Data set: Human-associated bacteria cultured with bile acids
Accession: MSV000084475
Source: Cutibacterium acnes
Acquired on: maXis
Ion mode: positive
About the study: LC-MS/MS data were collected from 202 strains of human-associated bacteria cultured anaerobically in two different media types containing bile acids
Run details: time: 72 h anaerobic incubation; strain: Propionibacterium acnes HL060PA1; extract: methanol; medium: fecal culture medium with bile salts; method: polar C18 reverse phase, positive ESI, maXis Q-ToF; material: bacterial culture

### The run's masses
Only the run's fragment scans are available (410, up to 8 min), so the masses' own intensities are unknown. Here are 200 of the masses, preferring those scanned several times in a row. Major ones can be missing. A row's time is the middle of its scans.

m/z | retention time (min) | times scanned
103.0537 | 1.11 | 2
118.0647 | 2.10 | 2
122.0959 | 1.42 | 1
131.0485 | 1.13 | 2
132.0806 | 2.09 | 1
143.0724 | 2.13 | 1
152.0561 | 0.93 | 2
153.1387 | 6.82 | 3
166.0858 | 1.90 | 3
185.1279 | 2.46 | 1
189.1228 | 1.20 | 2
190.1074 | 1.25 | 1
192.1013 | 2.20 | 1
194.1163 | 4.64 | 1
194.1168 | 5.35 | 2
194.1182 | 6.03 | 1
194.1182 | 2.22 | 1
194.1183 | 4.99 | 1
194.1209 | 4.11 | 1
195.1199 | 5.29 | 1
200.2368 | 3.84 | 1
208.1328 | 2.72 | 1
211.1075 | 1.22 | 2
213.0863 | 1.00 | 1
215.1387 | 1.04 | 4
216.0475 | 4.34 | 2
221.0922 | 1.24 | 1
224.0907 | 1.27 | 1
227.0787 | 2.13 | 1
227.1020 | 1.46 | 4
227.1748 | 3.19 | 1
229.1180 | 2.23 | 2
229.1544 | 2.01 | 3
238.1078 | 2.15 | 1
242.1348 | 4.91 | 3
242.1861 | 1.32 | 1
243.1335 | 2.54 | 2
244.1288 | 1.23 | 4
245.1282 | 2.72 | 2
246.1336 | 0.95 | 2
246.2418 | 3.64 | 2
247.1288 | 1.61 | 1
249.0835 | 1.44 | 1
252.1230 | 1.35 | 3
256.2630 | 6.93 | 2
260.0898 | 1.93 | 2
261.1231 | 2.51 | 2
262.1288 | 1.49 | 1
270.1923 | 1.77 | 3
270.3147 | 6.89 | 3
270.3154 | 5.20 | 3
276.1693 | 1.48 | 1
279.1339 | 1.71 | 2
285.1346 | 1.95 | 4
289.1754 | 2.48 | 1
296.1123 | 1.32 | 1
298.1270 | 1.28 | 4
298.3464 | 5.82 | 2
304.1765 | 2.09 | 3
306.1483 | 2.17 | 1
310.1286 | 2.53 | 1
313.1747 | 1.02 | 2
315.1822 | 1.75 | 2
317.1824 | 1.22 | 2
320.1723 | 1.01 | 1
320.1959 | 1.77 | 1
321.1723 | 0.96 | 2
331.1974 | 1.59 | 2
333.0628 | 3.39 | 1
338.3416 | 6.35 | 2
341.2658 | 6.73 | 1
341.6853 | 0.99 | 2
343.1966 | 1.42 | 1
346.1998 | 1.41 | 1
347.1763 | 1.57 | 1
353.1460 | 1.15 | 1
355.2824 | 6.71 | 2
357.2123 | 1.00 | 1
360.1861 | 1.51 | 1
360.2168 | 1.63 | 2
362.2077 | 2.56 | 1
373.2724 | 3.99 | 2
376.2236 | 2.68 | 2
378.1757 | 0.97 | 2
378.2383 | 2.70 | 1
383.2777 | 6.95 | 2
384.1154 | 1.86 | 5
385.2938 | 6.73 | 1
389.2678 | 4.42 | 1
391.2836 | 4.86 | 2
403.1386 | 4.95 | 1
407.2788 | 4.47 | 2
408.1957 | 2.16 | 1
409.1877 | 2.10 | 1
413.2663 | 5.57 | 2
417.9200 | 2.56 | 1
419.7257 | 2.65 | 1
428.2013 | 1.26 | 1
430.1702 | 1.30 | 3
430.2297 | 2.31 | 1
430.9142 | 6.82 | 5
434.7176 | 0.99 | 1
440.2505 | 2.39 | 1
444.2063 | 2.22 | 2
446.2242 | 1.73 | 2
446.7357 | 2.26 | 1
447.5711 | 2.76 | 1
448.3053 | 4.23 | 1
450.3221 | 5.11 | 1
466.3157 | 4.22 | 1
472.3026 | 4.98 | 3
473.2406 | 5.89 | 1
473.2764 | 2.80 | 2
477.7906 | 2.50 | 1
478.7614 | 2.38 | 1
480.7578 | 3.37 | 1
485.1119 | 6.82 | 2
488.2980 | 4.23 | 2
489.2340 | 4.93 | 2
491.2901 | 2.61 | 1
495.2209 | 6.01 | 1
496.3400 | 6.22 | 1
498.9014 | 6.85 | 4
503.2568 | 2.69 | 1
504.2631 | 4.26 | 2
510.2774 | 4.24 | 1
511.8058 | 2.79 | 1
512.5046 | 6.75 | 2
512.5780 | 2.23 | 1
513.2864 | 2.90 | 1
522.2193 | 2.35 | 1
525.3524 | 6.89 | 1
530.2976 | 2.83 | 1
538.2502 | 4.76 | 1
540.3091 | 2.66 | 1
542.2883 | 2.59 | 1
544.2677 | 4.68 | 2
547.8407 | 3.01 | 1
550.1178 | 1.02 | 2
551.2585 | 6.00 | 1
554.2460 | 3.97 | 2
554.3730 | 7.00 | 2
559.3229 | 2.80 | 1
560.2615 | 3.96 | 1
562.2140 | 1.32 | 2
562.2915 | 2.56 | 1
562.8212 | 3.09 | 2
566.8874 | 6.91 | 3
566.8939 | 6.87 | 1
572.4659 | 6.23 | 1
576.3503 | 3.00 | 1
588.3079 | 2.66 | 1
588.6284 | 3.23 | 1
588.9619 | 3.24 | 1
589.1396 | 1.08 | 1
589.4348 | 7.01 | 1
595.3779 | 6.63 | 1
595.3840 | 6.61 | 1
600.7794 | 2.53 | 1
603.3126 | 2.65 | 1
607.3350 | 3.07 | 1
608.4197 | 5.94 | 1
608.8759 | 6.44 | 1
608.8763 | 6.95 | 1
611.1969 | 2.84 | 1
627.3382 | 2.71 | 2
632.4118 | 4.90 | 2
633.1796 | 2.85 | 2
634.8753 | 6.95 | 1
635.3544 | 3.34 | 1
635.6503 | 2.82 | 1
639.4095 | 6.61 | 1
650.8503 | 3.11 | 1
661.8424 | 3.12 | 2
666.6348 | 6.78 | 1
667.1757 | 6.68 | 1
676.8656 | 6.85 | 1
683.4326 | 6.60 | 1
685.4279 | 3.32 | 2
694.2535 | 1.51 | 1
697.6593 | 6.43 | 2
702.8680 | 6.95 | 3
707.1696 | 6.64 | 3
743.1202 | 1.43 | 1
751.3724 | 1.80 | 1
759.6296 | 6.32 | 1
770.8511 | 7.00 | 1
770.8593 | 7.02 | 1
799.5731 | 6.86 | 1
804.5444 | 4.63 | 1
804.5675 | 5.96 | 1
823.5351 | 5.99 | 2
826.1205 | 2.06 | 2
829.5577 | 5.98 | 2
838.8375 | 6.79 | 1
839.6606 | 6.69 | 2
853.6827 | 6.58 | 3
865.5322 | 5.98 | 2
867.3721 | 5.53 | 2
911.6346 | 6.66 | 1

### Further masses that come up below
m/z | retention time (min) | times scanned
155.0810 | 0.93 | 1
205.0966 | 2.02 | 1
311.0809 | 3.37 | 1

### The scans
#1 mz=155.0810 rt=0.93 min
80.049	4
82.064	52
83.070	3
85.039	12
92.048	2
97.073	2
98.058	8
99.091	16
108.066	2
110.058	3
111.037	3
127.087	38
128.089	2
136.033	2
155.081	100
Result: [M+H]+ of C7H10N2O2; probably Cyclo-prolylglycine, O=C1NCC(=O)N2CCCC12 or a near isomer. Class: Carboxylic acids and derivatives.
Peak formulas, by exact mass: 155.081: C7H11N2O2+ (precursor) | 127.087: C6H11N2O+ loss of CO | 99.091: C5H11N2+ loss of C2O2 | 85.039: C3H5N2O+ loss of C4H6O | 82.064: C5H8N+ loss of C2H3NO2 | 80.049: C5H6N+ loss of C2H5NO2

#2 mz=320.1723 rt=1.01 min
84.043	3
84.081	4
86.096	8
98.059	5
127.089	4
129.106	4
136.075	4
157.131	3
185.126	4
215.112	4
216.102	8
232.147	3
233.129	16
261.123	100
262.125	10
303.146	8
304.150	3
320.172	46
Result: Tentatively N=C(N)NCCCC1NC(=O)C(Cc2ccc(O)cc2)NC1=O or a related isomer (C15H21N5O3, [M+H]+).
Peak formulas, by exact mass: 320.172: C15H22N5O3+ (precursor) | 303.146: C15H19N4O3+ loss of NH3 | 261.123: C14H17N2O3+ loss of CH5N3 | 233.129: C13H17N2O2+ loss of C2H5N3O | 216.102: C13H14NO2+ loss of C2H8N4O | 86.096: C5H12N+ | 84.081: C5H10N+

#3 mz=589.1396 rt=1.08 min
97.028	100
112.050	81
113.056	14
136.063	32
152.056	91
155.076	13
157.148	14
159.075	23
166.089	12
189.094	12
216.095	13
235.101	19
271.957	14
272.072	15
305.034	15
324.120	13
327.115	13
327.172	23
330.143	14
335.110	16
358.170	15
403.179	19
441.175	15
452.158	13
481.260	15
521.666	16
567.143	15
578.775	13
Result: Tentatively Nc1ccn(C2OC(COP(=O)(O)OC3C(CO)OC(n4cnc5c(=O)[nH]c(N)nc54)C3O)C(O)C2O)c(=O)n1 or a related isomer (C19H25N8O12P, [M+H]+).
Possible structures for C19H25N8O12P [M+H]+ (probability): Nc1ccn(C2OC(COP(=O)(O)OC3C(CO)OC(n4cnc5c(=O)[nH]c(N)nc54)C3O)C(O)C2O)c(=O)n1: 0.34 | N=C1N=C2C(N=CN2C2OC(CO)C(C(OP(=O)(O)O)C3OC(n4ccc(N)nc4=O)C(O)C3O)C2O)C(=O)N1: 0.08 | Nc1ccn(C2OC(CO)C(OP(=O)(O)OCC3OC(n4cnc5c(=O)[nH]c(N)nc54)C(O)C3O)C2O)c(=O)n1: 0.08 | Nc1ccn(C2OC(COP(=O)(O)OC3C(O)C(CO)OC3n3cnc4c(=O)[nH]c(N)nc43)C(O)C2O)c(=O)n1: 0.06 | Nc1ccn(C2OC(COP(=O)(O)OCC3OC(n4cnc5c(=O)[nH]c(N)nc54)C(O)C3O)C(O)C2O)c(=O)n1: 0.06 | none of these: 0.38
Peak formulas, by exact mass: 452.158: C18H25N6O6P+• | 112.050: C4H6N3O+ | 97.028: C5H5O2+

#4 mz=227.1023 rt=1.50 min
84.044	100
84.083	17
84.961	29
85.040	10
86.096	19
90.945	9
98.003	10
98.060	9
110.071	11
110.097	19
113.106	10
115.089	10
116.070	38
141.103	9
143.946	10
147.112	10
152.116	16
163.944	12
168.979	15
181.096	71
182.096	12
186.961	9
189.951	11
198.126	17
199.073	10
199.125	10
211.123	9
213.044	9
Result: C10H15N2O4+; most likely C10H14N2O4 as [M+H]+. No structure assigned.

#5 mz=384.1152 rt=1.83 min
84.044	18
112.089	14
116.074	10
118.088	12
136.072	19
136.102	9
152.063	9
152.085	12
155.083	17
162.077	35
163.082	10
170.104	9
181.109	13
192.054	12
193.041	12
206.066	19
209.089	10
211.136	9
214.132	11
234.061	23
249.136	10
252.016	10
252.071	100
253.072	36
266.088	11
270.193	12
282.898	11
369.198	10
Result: S-N6-succinyladenosine, O=C(O)CC(Nc1ncnc2c1ncn2C1OC(CO)C(O)C1O)C(=O)O; C14H17N5O8, [M+H]+. No standard was run.
Possible structures for C14H17N5O8 [M+H]+ (probability): S-N6-succinyladenosine, O=C(O)CC(Nc1ncnc2c1ncn2C1OC(CO)C(O)C1O)C(=O)O: 0.94 | none of these: 0.06
Peak formulas, by exact mass: 249.136: C12H17N4O2+ loss of C2HNO6 | 234.061: C8H12NO7+ loss of C6H6N4O | 209.089: C5H13N4O5+ loss of C9H5NO3 | 206.066: C7H12NO6+ loss of C7H6N4O2 | 192.054: C9H8N2O3+• | 181.109: C8H13N4O+ | 170.104: C6H12N5O+ | 136.072: C3H10N3O3+ | 84.044: C4H6NO+

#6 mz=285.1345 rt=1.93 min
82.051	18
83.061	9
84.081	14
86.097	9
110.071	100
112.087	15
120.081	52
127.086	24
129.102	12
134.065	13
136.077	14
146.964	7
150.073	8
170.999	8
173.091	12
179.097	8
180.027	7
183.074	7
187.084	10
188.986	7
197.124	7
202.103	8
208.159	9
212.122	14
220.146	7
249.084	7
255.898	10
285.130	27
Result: C15H17N4O2+; most likely C15H16N4O2 as [M+H]+. No structure assigned.
Possible structures for C15H16N4O2 [M+H]+ (probability): CYCLO(-HIS-PHE), O=C1NC(Cc2cnc[nH]2)C(=O)NC1Cc1ccccc1: 0.44 | none of these: 0.56
Peak formulas, by exact mass: 127.086: C6H11N2O+ loss of C9H6N2O | 120.081: C8H10N+ loss of C7H7N3O2 | 112.087: C5H10N3+ loss of C10H7NO2 | 110.071: C5H8N3+ loss of C10H9NO2 | 86.097: C5H12N+ loss of C10H5N3O2 | 84.081: C5H10N+ | 83.061: C4H7N2+

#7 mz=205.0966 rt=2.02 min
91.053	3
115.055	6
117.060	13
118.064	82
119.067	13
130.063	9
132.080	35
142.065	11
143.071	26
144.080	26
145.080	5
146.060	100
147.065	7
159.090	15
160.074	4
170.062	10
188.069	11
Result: Neutral formula C11H12N2O2 ([M+H]+); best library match Tryptophan, SMILES c12ccccc1[nH]cc2CC(N)C(=O)O.
Peak formulas, by exact mass: 188.069: C11H10NO2+ loss of NH3 | 146.060: C9H8NO+ loss of C2H5NO | 142.065: C10H8N+ loss of CH5NO2 | 132.080: C9H10N+ from *Cc1c[nH]c2ccccc12 | 118.064: C8H8N+ from *c1c[nH]c2ccccc12 | 115.055: C9H7+ loss of C2H6N2O2

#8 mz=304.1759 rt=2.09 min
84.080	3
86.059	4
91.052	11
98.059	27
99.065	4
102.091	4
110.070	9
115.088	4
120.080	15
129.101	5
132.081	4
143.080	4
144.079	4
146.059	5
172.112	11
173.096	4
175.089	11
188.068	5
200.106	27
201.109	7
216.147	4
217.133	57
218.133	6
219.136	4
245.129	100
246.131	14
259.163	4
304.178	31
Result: [M+H]+ of C15H21N5O2; probably N=C(N)NCCCC1NC(=O)C(Cc2ccccc2)NC1=O or a near isomer. Class: Carboxylic acids and derivatives.
Peak formulas, by exact mass: 304.178: C15H22N5O2+ (precursor) | 245.129: C14H17N2O2+ loss of CH5N3 | 217.133: C13H17N2O+ loss of C2H5N3O | 200.106: C13H14NO+ loss of C2H8N4O | 172.112: C12H14N+ loss of C3H8N4O2 | 120.080: C8H10N+ loss of C7H12N4O2 | 102.091: C5H12NO+ | 98.059: C5H8NO+ | 86.059: C4H8NO+

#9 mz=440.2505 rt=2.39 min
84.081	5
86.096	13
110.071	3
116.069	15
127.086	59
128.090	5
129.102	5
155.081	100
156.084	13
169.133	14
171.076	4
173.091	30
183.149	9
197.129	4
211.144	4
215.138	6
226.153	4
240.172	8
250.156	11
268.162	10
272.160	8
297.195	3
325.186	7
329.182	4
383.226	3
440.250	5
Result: Tentatively CC(C)CC(NC(=O)C1CCCN1C(=O)CN)C(=O)NCC(=O)N1CCCC1C(=O)O or a related isomer (C20H33N5O6, [M+H]+). Class: Polypeptides.
Possible structures for C20H33N5O6 [M+H]+ (probability): CC(C)CC(NC(=O)C1CCCN1C(=O)CN)C(=O)NCC(=O)N1CCCC1C(=O)O: 0.39 | CCC(C)C(NC(=O)C1CCCN1C(=O)CN)C(=O)NCC(=O)N1CCCC1C(=O)O: 0.15 | none of these: 0.46
Peak formulas, by exact mass: 440.250: C20H34N5O6+ (precursor) | 325.186: C15H25N4O4+ loss of C5H9NO2 | 272.160: C12H22N3O4+ loss of C8H12N2O2 | 268.162: C8H22N5O5+ loss of C12H12O | 211.144: C11H19N2O2+ | 183.149: C10H19N2O+ | 169.133: C9H17N2O+ | 155.081: C7H11N2O2+ | 129.102: C6H13N2O+ | 127.086: C6H11N2O+ | 86.096: C5H12N+ | 84.081: C5H10N+

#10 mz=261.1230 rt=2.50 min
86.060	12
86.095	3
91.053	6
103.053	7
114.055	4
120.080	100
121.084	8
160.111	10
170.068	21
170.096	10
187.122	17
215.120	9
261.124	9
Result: Formula C14H16N2O3, ion [M+H]+. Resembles cyclo(Phe-4-Hyp) (O=C1NC(Cc2ccccc2)C(=O)N2CC(O)CC12) but not peak for peak; possibly an isomer. The isomer cyclo(-L-Phe-D-6-Hyp) (O=C1C(Cc2ccccc2)NC(=O)C2(O)CCCN12) fits about as well.
Peak formulas, by exact mass: 261.124: C14H17N2O3+ (precursor) | 187.122: C12H15N2+ loss of C2H2O3 | 170.068: C7H10N2O3+• | 120.080: C8H10N+ loss of C6H7NO3 | 114.055: C5H8NO2+ loss of C9H9NO | 103.053: C8H7+ loss of C6H10N2O3

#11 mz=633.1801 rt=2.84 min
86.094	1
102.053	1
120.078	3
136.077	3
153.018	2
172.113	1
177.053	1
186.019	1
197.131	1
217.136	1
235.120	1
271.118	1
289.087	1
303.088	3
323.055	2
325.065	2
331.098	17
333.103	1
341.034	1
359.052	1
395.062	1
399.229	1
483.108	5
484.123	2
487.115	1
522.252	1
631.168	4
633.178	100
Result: Tentatively Hesperidin, COc1ccc(C2CC(=O)c3c(O)cc(OC4OC(COC5OC(C)C(O)C(O)C5O)C(O)C(O)C4O)cc3O2)cc1O or a related isomer (C28H34O15, [M+Na]+).
Possible structures for C28H34O15 [M+Na]+ (probability): Hesperidin, COc1ccc(C2CC(=O)c3c(O)cc(OC4OC(COC5OC(C)C(O)C(O)C5O)C(O)C(O)C4O)cc3O2)cc1O: 0.38 | Neohesperidin, COc1ccc(C2CC(=O)c3c(O)cc(OC4OC(CO)C(O)C(O)C4OC4OC(C)C(O)C(O)C4O)cc3O2)cc1O: 0.05 | COc1ccc(C2CC(=O)c3c(O)cc(OC4OCC(O)(COC5OC(C)C(O)C(O)C5O)C(O)C4O)cc3O2)cc1O: 0.04 | Clematin, COc1cc(C2CC(=O)c3c(O)cc(OC4OC(COC5OC(C)C(O)C(O)C5O)C(O)C(O)C4O)cc3O2)ccc1O: 0.03 | COc1ccc(C2CC(=O)c3c(O)cc(OC4OC(CO)C(OC5OC(C)C(O)C(O)C5O)C(O)C4O)cc3O2)cc1O: 0.03 | none of these: 0.47
Peak formulas, by exact mass: 633.178: C28H34NaO15+ (precursor) | 484.123: C21H24O13+• | 395.062: C17H15O11+ | 331.098: C21H15O4+ | 323.055: C18H11O6+ | 303.088: C16H15O6+ | 289.087: C19H13O3+ | 271.118: C13H19O6+ | 197.131: C15H17+ | 153.018: C7H5O4+

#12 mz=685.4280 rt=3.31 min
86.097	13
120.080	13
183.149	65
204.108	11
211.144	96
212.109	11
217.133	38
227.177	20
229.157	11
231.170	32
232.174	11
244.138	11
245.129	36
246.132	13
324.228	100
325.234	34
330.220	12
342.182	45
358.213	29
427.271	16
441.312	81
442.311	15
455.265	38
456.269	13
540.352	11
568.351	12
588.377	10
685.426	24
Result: Tentatively CCC(C)C(NC(=O)C(NC(=O)C1CCCN1C(=O)C(Cc1ccccc1)NC(=O)C1CCCN1)C(C)CC)C(=O)NC(C(=O)O)C(C)C or a related isomer (C36H56N6O7, [M+H]+).
Possible structures for C36H56N6O7 [M+H]+ (probability): CCC(C)C(NC(=O)C(NC(=O)C1CCCN1C(=O)C(Cc1ccccc1)NC(=O)C1CCCN1)C(C)CC)C(=O)NC(C(=O)O)C(C)C: 0.15 | none of these: 0.85
Peak formulas, by exact mass: 685.426: C36H57N6O7+ (precursor) | 588.377: C31H50N5O6+ loss of C5H7NO | 568.351: C31H46N5O5+ loss of C5H11NO2 | 455.265: C25H35N4O4+ | 442.311: C31H40NO+ | 441.312: C27H41N2O3+ | 358.213: C20H28N3O3+ | 342.182: C19H24N3O3+ | 330.220: C24H28N+ | 324.228: C17H30N3O3+ | 245.129: C14H17N2O2+ | 231.170: C11H23N2O3+ | 229.157: C14H19N3+• | 217.133: C13H17N2O+ | 211.144: C11H19N2O2+ | 204.108: C6H14N5O3+ | 183.149: C10H19N2O+ | 120.080: C8H10N+

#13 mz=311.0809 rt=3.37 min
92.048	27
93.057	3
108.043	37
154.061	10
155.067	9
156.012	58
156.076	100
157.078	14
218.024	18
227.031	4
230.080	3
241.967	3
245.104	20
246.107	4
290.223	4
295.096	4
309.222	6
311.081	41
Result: [M+H]+ of C12H14N4O4S. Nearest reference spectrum Sulfadimethoxine, COc1cc(NS(=O)(=O)c2ccc(N)cc2)nc(OC)n1; the fit is partial, so an isomer is as likely. Could also be Sulfadoxine (COc1ncnc(NS(=O)(=O)c2ccc(N)cc2)c1OC).
Peak formulas, by exact mass: 311.081: C12H15N4O4S+ (precursor) | 245.104: C12H13N4O2+ loss of H2O2S | 218.024: C6H8N3O4S+ loss of C6H7N | 156.076: C6H10N3O2+ loss of C6H5NO2S | 156.012: C6H6NO2S+ loss of C6H9N3O2 | 154.061: C6H8N3O2+ loss of C6H7NO2S | 108.043: C6H6NO+

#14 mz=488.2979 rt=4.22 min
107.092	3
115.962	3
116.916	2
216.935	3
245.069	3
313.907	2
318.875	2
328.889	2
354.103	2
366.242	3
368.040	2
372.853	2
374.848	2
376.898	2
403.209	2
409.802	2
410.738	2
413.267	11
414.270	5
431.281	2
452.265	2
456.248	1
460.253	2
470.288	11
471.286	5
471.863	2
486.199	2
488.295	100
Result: [M+Na]+ of C26H43NO6; probably glycocholic acid, CC(CCC(=O)NCC(=O)O)C1CCC2C3C(O)CC4CC(O)CCC4(C)C3CC(O)C12C or a near isomer.

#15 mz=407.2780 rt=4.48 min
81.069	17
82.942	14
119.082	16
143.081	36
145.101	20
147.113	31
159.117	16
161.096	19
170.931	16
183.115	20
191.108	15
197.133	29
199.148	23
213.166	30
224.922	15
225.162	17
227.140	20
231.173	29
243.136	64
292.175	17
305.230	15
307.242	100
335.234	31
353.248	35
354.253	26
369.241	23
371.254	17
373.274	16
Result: Tentatively 3-alpha-7-beta-12-keto, CC(CCC(=O)O)C1CCC2C3C(O)CC4CC(O)CCC4(C)C3CC(=O)C12C or a related isomer (C24H38O5, [M+H]+).

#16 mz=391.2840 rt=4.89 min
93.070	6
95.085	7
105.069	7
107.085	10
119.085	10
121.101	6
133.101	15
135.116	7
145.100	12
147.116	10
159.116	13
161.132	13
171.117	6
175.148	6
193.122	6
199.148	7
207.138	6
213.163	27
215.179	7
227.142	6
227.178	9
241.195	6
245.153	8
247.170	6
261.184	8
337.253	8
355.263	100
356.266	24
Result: [M+H-H2O]+, C24H40O5, CC(CCC(=O)O)C1CCC2C3C(O)CC4CC(O)CCC4(C)C3CC(O)C12C, cholic acid [level 2] The spectrum does not separate it from CC(CCC(=O)O)C1CCC2(O)C3C(O)CC4CC(O)CCC4(C)C3CCC12C.
Peak formulas, by exact mass: 355.263: C24H35O2+ loss of 2 H2O | 337.253: C24H33O+ loss of 3 H2O | 261.184: C17H25O2+ loss of C7H14O2 | 247.170: C16H23O2+ loss of C8H16O2 | 245.153: C16H21O2+ loss of C8H18O2 | 241.195: C18H25+ loss of C6H14O4 | 227.178: C17H23+ loss of C7H16O4 | 215.179: C16H23+ loss of C8H16O4 | 213.163: C16H21+ loss of C8H18O4 | 207.138: C13H19O2+ loss of C11H20O2 | 199.148: C15H19+ loss of C9H20O4 | 193.122: C12H17O2+ loss of C12H22O2 | 175.148: C13H19+ | 171.117: C13H15+ | 161.132: C12H17+ | 159.116: C12H15+ | 147.116: C11H15+ | 145.100: C11H13+ | 133.101: C10H13+ | 121.101: C9H13+ | 119.085: C9H11+ | 107.085: C8H11+ | 105.069: C8H9+

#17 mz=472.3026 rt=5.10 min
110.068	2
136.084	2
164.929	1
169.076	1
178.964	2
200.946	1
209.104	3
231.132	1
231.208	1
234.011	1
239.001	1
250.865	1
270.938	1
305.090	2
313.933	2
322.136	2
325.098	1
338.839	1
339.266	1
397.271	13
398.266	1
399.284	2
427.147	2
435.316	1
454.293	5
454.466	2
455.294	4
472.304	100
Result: [M+Na]+ of C26H43NO5; probably glycodeoxycholic acid, CC(CCC(=O)NCC(=O)O)C1CCC2C3CCC4CC(O)CCC4(C)C3CC(O)C12C or a near isomer.

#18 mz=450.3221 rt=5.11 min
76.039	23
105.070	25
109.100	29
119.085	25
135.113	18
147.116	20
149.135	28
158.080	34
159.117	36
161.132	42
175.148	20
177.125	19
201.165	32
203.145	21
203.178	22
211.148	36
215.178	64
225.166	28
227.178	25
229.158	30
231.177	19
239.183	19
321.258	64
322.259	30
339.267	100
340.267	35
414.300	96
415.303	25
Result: Likely Glycoursodeoxycholic acid, CC(CCC(=O)NCC(=O)O)C1CCC2C3C(O)CC4CC(O)CCC4(C)C3CCC12C (C26H43NO5, [M+H]+).
Possible structures for C26H43NO5 [M+H]+ (probability): Glycoursodeoxycholic acid, CC(CCC(=O)NCC(=O)O)C1CCC2C3C(O)CC4CC(O)CCC4(C)C3CCC12C: 0.80 | glycodeoxycholic acid, CC(CCC(=O)NCC(=O)O)C1CCC2C3CCC4CC(O)CCC4(C)C3CC(O)C12C: 0.03 | none of these: 0.17
Peak formulas, by exact mass: 414.300: C26H40NO3+ loss of 2 H2O | 339.267: C24H35O+ | 321.258: C24H33+ | 229.158: C16H21O+ | 211.148: C16H19+ | 203.178: C15H23+ | 201.165: C15H21+ | 175.148: C13H19+ | 161.132: C12H17+ | 159.117: C12H15+ | 158.080: C7H12NO3+ from *C(C)CCC(=O)NCC(=O)O | 119.085: C9H11+ | 105.070: C8H9+ | 76.039: C2H6NO2+

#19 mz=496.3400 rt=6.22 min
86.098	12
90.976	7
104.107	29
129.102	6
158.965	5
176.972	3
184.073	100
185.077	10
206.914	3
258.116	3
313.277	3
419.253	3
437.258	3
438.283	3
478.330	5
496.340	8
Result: [M+H]+ of LPC 16:0, C24H50NO7P (rule-based lipid annotation).
Peak formulas, by exact mass: 496.340: C24H51NO7P+ (precursor) | 478.330: C24H49NO6P+ loss of H2O | 184.073: C5H15NO4P+ | 104.107: C5H14NO+

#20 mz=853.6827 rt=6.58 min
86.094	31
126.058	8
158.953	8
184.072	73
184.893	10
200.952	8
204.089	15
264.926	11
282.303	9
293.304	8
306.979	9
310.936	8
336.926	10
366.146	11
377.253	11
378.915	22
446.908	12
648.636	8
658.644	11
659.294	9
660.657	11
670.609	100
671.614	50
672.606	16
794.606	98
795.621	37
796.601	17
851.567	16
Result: Probably SM 42:1;O3, C47H95N2O7P, as [M+Na]+. This scan alone may not settle the call.
Peak formulas, by exact mass: 795.621: C45H89NaO7P+ loss of C2H6N2 | 794.606: C44H86NNaO7P+ loss of C3H9N

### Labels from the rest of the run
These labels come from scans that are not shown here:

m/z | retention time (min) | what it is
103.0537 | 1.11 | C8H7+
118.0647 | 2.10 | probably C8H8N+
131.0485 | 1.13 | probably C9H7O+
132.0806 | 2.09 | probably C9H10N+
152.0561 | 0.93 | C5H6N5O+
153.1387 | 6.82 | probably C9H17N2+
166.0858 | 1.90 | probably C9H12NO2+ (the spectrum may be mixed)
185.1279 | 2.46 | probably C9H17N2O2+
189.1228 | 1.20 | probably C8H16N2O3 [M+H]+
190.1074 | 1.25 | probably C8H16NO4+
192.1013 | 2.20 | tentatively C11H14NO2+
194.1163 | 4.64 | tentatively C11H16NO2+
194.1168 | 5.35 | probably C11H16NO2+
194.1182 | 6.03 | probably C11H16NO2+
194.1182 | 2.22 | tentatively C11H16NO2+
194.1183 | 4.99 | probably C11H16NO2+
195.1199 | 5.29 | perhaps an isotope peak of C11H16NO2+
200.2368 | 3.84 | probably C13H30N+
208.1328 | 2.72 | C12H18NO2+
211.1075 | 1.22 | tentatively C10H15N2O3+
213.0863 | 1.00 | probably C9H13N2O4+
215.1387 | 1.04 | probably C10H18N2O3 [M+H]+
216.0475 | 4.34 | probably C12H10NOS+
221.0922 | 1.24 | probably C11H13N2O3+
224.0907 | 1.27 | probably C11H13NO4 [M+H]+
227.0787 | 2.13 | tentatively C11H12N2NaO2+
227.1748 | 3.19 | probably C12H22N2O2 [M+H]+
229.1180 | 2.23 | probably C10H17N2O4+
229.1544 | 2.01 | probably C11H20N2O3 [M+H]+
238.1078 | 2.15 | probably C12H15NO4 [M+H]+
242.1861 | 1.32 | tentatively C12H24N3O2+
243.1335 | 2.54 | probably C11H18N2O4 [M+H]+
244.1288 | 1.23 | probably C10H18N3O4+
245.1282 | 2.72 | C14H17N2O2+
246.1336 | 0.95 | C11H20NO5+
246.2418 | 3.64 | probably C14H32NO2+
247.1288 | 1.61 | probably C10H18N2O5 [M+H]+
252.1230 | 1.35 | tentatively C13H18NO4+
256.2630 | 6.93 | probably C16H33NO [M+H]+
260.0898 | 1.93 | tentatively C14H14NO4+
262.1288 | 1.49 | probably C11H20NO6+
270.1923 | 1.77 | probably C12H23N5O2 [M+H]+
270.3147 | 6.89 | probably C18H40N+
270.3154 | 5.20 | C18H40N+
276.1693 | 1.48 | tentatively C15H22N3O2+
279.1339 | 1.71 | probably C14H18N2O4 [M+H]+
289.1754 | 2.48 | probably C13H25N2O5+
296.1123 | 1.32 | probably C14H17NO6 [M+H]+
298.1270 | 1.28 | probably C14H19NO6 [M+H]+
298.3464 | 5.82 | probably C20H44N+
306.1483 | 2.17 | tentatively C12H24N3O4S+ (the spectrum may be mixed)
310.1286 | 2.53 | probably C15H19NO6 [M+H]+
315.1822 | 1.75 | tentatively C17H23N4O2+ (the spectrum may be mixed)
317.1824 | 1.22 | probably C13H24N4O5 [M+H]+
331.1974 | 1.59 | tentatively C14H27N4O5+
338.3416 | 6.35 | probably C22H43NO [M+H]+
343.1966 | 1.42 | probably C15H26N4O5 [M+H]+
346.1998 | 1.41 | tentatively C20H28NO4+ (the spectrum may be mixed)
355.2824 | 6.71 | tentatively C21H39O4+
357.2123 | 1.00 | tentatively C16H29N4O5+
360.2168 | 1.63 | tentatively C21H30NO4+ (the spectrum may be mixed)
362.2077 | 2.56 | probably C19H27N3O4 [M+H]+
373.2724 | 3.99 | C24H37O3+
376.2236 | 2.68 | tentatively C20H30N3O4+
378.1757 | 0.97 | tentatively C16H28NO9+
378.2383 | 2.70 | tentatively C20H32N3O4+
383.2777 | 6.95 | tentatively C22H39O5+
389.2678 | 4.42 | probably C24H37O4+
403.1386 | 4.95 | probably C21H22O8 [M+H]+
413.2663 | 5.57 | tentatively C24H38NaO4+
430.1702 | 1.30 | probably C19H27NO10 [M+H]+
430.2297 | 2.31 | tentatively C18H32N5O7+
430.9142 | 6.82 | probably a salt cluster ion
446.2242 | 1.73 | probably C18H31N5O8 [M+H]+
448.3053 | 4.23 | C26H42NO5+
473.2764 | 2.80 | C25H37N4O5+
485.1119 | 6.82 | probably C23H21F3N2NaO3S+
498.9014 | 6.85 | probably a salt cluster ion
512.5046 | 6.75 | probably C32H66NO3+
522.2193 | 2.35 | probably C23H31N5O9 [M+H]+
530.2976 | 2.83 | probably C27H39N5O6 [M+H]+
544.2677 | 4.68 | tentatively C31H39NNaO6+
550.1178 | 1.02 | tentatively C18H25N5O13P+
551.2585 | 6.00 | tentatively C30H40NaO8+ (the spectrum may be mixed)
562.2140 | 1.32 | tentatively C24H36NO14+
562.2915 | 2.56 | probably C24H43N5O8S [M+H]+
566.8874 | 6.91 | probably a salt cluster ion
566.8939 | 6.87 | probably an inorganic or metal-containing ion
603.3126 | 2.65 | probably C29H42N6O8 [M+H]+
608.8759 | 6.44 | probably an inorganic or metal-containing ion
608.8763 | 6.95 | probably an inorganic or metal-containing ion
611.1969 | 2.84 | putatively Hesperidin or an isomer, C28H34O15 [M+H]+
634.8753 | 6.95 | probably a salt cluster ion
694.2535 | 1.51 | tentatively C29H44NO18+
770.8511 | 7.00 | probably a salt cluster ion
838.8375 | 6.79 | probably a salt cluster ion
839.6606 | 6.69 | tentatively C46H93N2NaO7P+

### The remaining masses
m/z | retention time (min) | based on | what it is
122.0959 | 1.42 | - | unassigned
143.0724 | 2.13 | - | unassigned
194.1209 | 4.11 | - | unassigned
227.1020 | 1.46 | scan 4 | probably C10H14N2O4 [M+H]+
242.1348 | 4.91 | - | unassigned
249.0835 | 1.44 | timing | probably [M+Na]+ of the molecule that gives 227.1020 (C10H14N2O4)
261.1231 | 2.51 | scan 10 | tentatively cyclo(Phe-4-Hyp) or an isomer, C14H16N2O3 [M+H]+
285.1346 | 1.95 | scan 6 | probably C15H16N4O2 [M+H]+
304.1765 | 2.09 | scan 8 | likely N=C(N)NCCCC1NC(=O)C(Cc2ccccc2)NC1=O or an isomer, C15H21N5O2 [M+H]+
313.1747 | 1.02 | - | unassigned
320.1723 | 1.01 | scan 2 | tentatively N=C(N)NCCCC1NC(=O)C(Cc2ccc(O)cc2)NC1=O or an isomer, C15H21N5O3 [M+H]+
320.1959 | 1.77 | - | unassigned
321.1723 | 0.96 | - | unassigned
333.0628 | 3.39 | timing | probably [M+Na]+ of the molecule that gives 311.0809 (tentatively Sulfadimethoxine or an isomer), often an added standard
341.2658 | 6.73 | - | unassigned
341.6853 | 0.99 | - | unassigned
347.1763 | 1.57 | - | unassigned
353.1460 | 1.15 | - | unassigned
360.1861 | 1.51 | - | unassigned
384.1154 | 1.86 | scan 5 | S-N6-succinyladenosine, C14H17N5O8 [M+H]+
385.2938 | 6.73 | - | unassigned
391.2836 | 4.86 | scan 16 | putatively cholic acid or an isomer, C24H40O5 [M+H-H2O]+
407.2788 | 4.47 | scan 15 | tentatively 3-alpha-7-beta-12-keto or an isomer, C24H38O5 [M+H]+
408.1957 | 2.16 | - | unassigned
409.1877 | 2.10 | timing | probably [2M+H]+ of the molecule that gives 205.0966 (putatively Tryptophan)
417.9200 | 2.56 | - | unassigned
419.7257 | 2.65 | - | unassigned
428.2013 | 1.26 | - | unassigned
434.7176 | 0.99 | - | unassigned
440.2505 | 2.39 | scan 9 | tentatively CC(C)CC(NC(=O)C1CCCN1C(=O)CN)C(=O)NCC(=O)N1CCCC1C(=O)O or an isomer, C20H33N5O6 [M+H]+
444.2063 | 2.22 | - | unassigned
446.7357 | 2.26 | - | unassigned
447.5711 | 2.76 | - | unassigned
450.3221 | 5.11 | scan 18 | likely Glycoursodeoxycholic acid, C26H43NO5 [M+H]+
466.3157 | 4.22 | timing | probably [M+H]+ of the molecule that gives 488.2980 (likely glycocholic acid or an isomer)
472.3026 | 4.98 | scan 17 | likely glycodeoxycholic acid or an isomer, C26H43NO5 [M+Na]+
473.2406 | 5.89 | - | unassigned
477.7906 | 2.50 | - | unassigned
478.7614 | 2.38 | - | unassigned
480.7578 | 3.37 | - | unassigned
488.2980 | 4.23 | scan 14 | likely glycocholic acid or an isomer, C26H43NO6 [M+Na]+
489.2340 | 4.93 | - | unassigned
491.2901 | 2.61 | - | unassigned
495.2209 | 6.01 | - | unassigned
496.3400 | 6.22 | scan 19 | LPC 16:0, C24H50NO7P [M+H]+
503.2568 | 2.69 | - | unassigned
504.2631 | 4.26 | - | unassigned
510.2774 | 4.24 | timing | probably [M+2Na-H]+ of the molecule that gives 488.2980 (likely glycocholic acid or an isomer)
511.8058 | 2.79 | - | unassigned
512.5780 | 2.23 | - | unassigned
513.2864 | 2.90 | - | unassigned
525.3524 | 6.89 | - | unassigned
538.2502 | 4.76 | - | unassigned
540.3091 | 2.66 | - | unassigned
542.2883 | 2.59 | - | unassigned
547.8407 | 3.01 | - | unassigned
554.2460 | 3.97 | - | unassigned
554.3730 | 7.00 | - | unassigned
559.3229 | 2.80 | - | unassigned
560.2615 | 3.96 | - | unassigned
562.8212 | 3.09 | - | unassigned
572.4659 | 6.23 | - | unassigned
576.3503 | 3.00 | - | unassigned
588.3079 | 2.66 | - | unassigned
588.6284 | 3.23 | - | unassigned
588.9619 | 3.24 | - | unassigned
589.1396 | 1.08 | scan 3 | tentatively Nc1ccn(C2OC(COP(=O)(O)OC3C(CO)OC(n4cnc5c(=O)[nH]c(N)nc54)C3O)C(O)C2O)c(=O)n1 or an isomer, C19H25N8O12P [M+H]+
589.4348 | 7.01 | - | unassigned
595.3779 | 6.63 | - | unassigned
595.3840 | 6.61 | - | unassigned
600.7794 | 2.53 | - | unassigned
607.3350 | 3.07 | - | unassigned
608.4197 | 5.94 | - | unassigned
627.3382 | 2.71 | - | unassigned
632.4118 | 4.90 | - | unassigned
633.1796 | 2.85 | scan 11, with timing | probably [M+Na]+ of the molecule that gives 611.1969 (putatively Hesperidin or an isomer)
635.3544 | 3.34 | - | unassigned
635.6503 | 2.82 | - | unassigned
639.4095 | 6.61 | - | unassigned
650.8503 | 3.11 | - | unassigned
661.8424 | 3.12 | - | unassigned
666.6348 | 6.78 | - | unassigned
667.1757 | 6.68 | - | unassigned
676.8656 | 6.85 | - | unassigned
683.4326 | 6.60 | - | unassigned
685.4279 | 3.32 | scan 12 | tentatively CCC(C)C(NC(=O)C(NC(=O)C1CCCN1C(=O)C(Cc1ccccc1)NC(=O)C1CCCN1)C(C)CC)C(=O)NC(C(=O)O)C(C)C or an isomer, C36H56N6O7 [M+H]+
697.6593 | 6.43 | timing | probably [2M+Na]+ of the molecule that gives 338.3416 (C22H43NO)
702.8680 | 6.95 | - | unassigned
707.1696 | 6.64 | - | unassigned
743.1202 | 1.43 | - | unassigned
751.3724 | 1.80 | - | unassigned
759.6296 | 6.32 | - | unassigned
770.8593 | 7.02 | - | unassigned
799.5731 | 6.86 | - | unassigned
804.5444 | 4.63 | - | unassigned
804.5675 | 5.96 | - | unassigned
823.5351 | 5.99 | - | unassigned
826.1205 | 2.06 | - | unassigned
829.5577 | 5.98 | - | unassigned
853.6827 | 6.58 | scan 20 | likely SM 42:1;O3, C47H95N2O7P [M+Na]+
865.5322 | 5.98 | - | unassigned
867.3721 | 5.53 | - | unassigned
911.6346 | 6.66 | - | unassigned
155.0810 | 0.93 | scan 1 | likely Cyclo-prolylglycine or an isomer, C7H10N2O2 [M+H]+
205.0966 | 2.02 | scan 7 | putatively Tryptophan, C11H12N2O2 [M+H]+
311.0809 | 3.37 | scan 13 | tentatively Sulfadimethoxine or an isomer, C12H14N4O4S [M+H]+, often an added standard

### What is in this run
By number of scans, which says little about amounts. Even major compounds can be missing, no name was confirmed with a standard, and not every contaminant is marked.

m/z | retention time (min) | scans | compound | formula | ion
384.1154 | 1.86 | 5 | S-N6-succinyladenosine | C14H17N5O8 | [M+H]+
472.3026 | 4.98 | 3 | likely glycodeoxycholic acid or an isomer | C26H43NO5 | [M+Na]+
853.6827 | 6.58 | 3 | likely SM 42:1;O3 | C47H95N2O7P | [M+Na]+
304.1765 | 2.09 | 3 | likely N=C(N)NCCCC1NC(=O)C(Cc2ccccc2)NC1=O or an isomer | C15H21N5O2 | [M+H]+
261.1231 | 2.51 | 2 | tentatively cyclo(Phe-4-Hyp) or an isomer | C14H16N2O3 | [M+H]+
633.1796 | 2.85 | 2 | putatively Hesperidin or an isomer | C28H34O15 | probably [M+Na]+
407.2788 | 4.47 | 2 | tentatively 3-alpha-7-beta-12-keto or an isomer | C24H38O5 | [M+H]+
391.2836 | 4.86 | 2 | putatively cholic acid or an isomer | C24H40O5 | [M+H-H2O]+
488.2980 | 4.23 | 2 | likely glycocholic acid or an isomer | C26H43NO6 | [M+Na]+
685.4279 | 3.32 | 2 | tentatively CCC(C)C(NC(=O)C(NC(=O)C1CCCN1C(=O)C(Cc1ccccc1)NC(=O)C1CCCN1)C(C)CC)C(=O)NC(C(=O)O)C(C)C or an isomer | C36H56N6O7 | [M+H]+
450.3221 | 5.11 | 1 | likely Glycoursodeoxycholic acid | C26H43NO5 | [M+H]+
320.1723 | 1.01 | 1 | tentatively N=C(N)NCCCC1NC(=O)C(Cc2ccc(O)cc2)NC1=O or an isomer | C15H21N5O3 | [M+H]+
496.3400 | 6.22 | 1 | LPC 16:0 | C24H50NO7P | [M+H]+
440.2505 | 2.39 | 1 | tentatively CC(C)CC(NC(=O)C1CCCN1C(=O)CN)C(=O)NCC(=O)N1CCCC1C(=O)O or an isomer | C20H33N5O6 | [M+H]+
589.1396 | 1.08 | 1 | tentatively Nc1ccn(C2OC(COP(=O)(O)OC3C(CO)OC(n4cnc5c(=O)[nH]c(N)nc54)C3O)C(O)C2O)c(=O)n1 or an isomer | C19H25N8O12P | [M+H]+
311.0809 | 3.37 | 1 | tentatively Sulfadimethoxine or an isomer, often an added standard | C12H14N4O4S | [M+H]+
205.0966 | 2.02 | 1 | putatively Tryptophan | C11H12N2O2 | [M+H]+
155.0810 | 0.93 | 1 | likely Cyclo-prolylglycine or an isomer | C7H10N2O2 | [M+H]+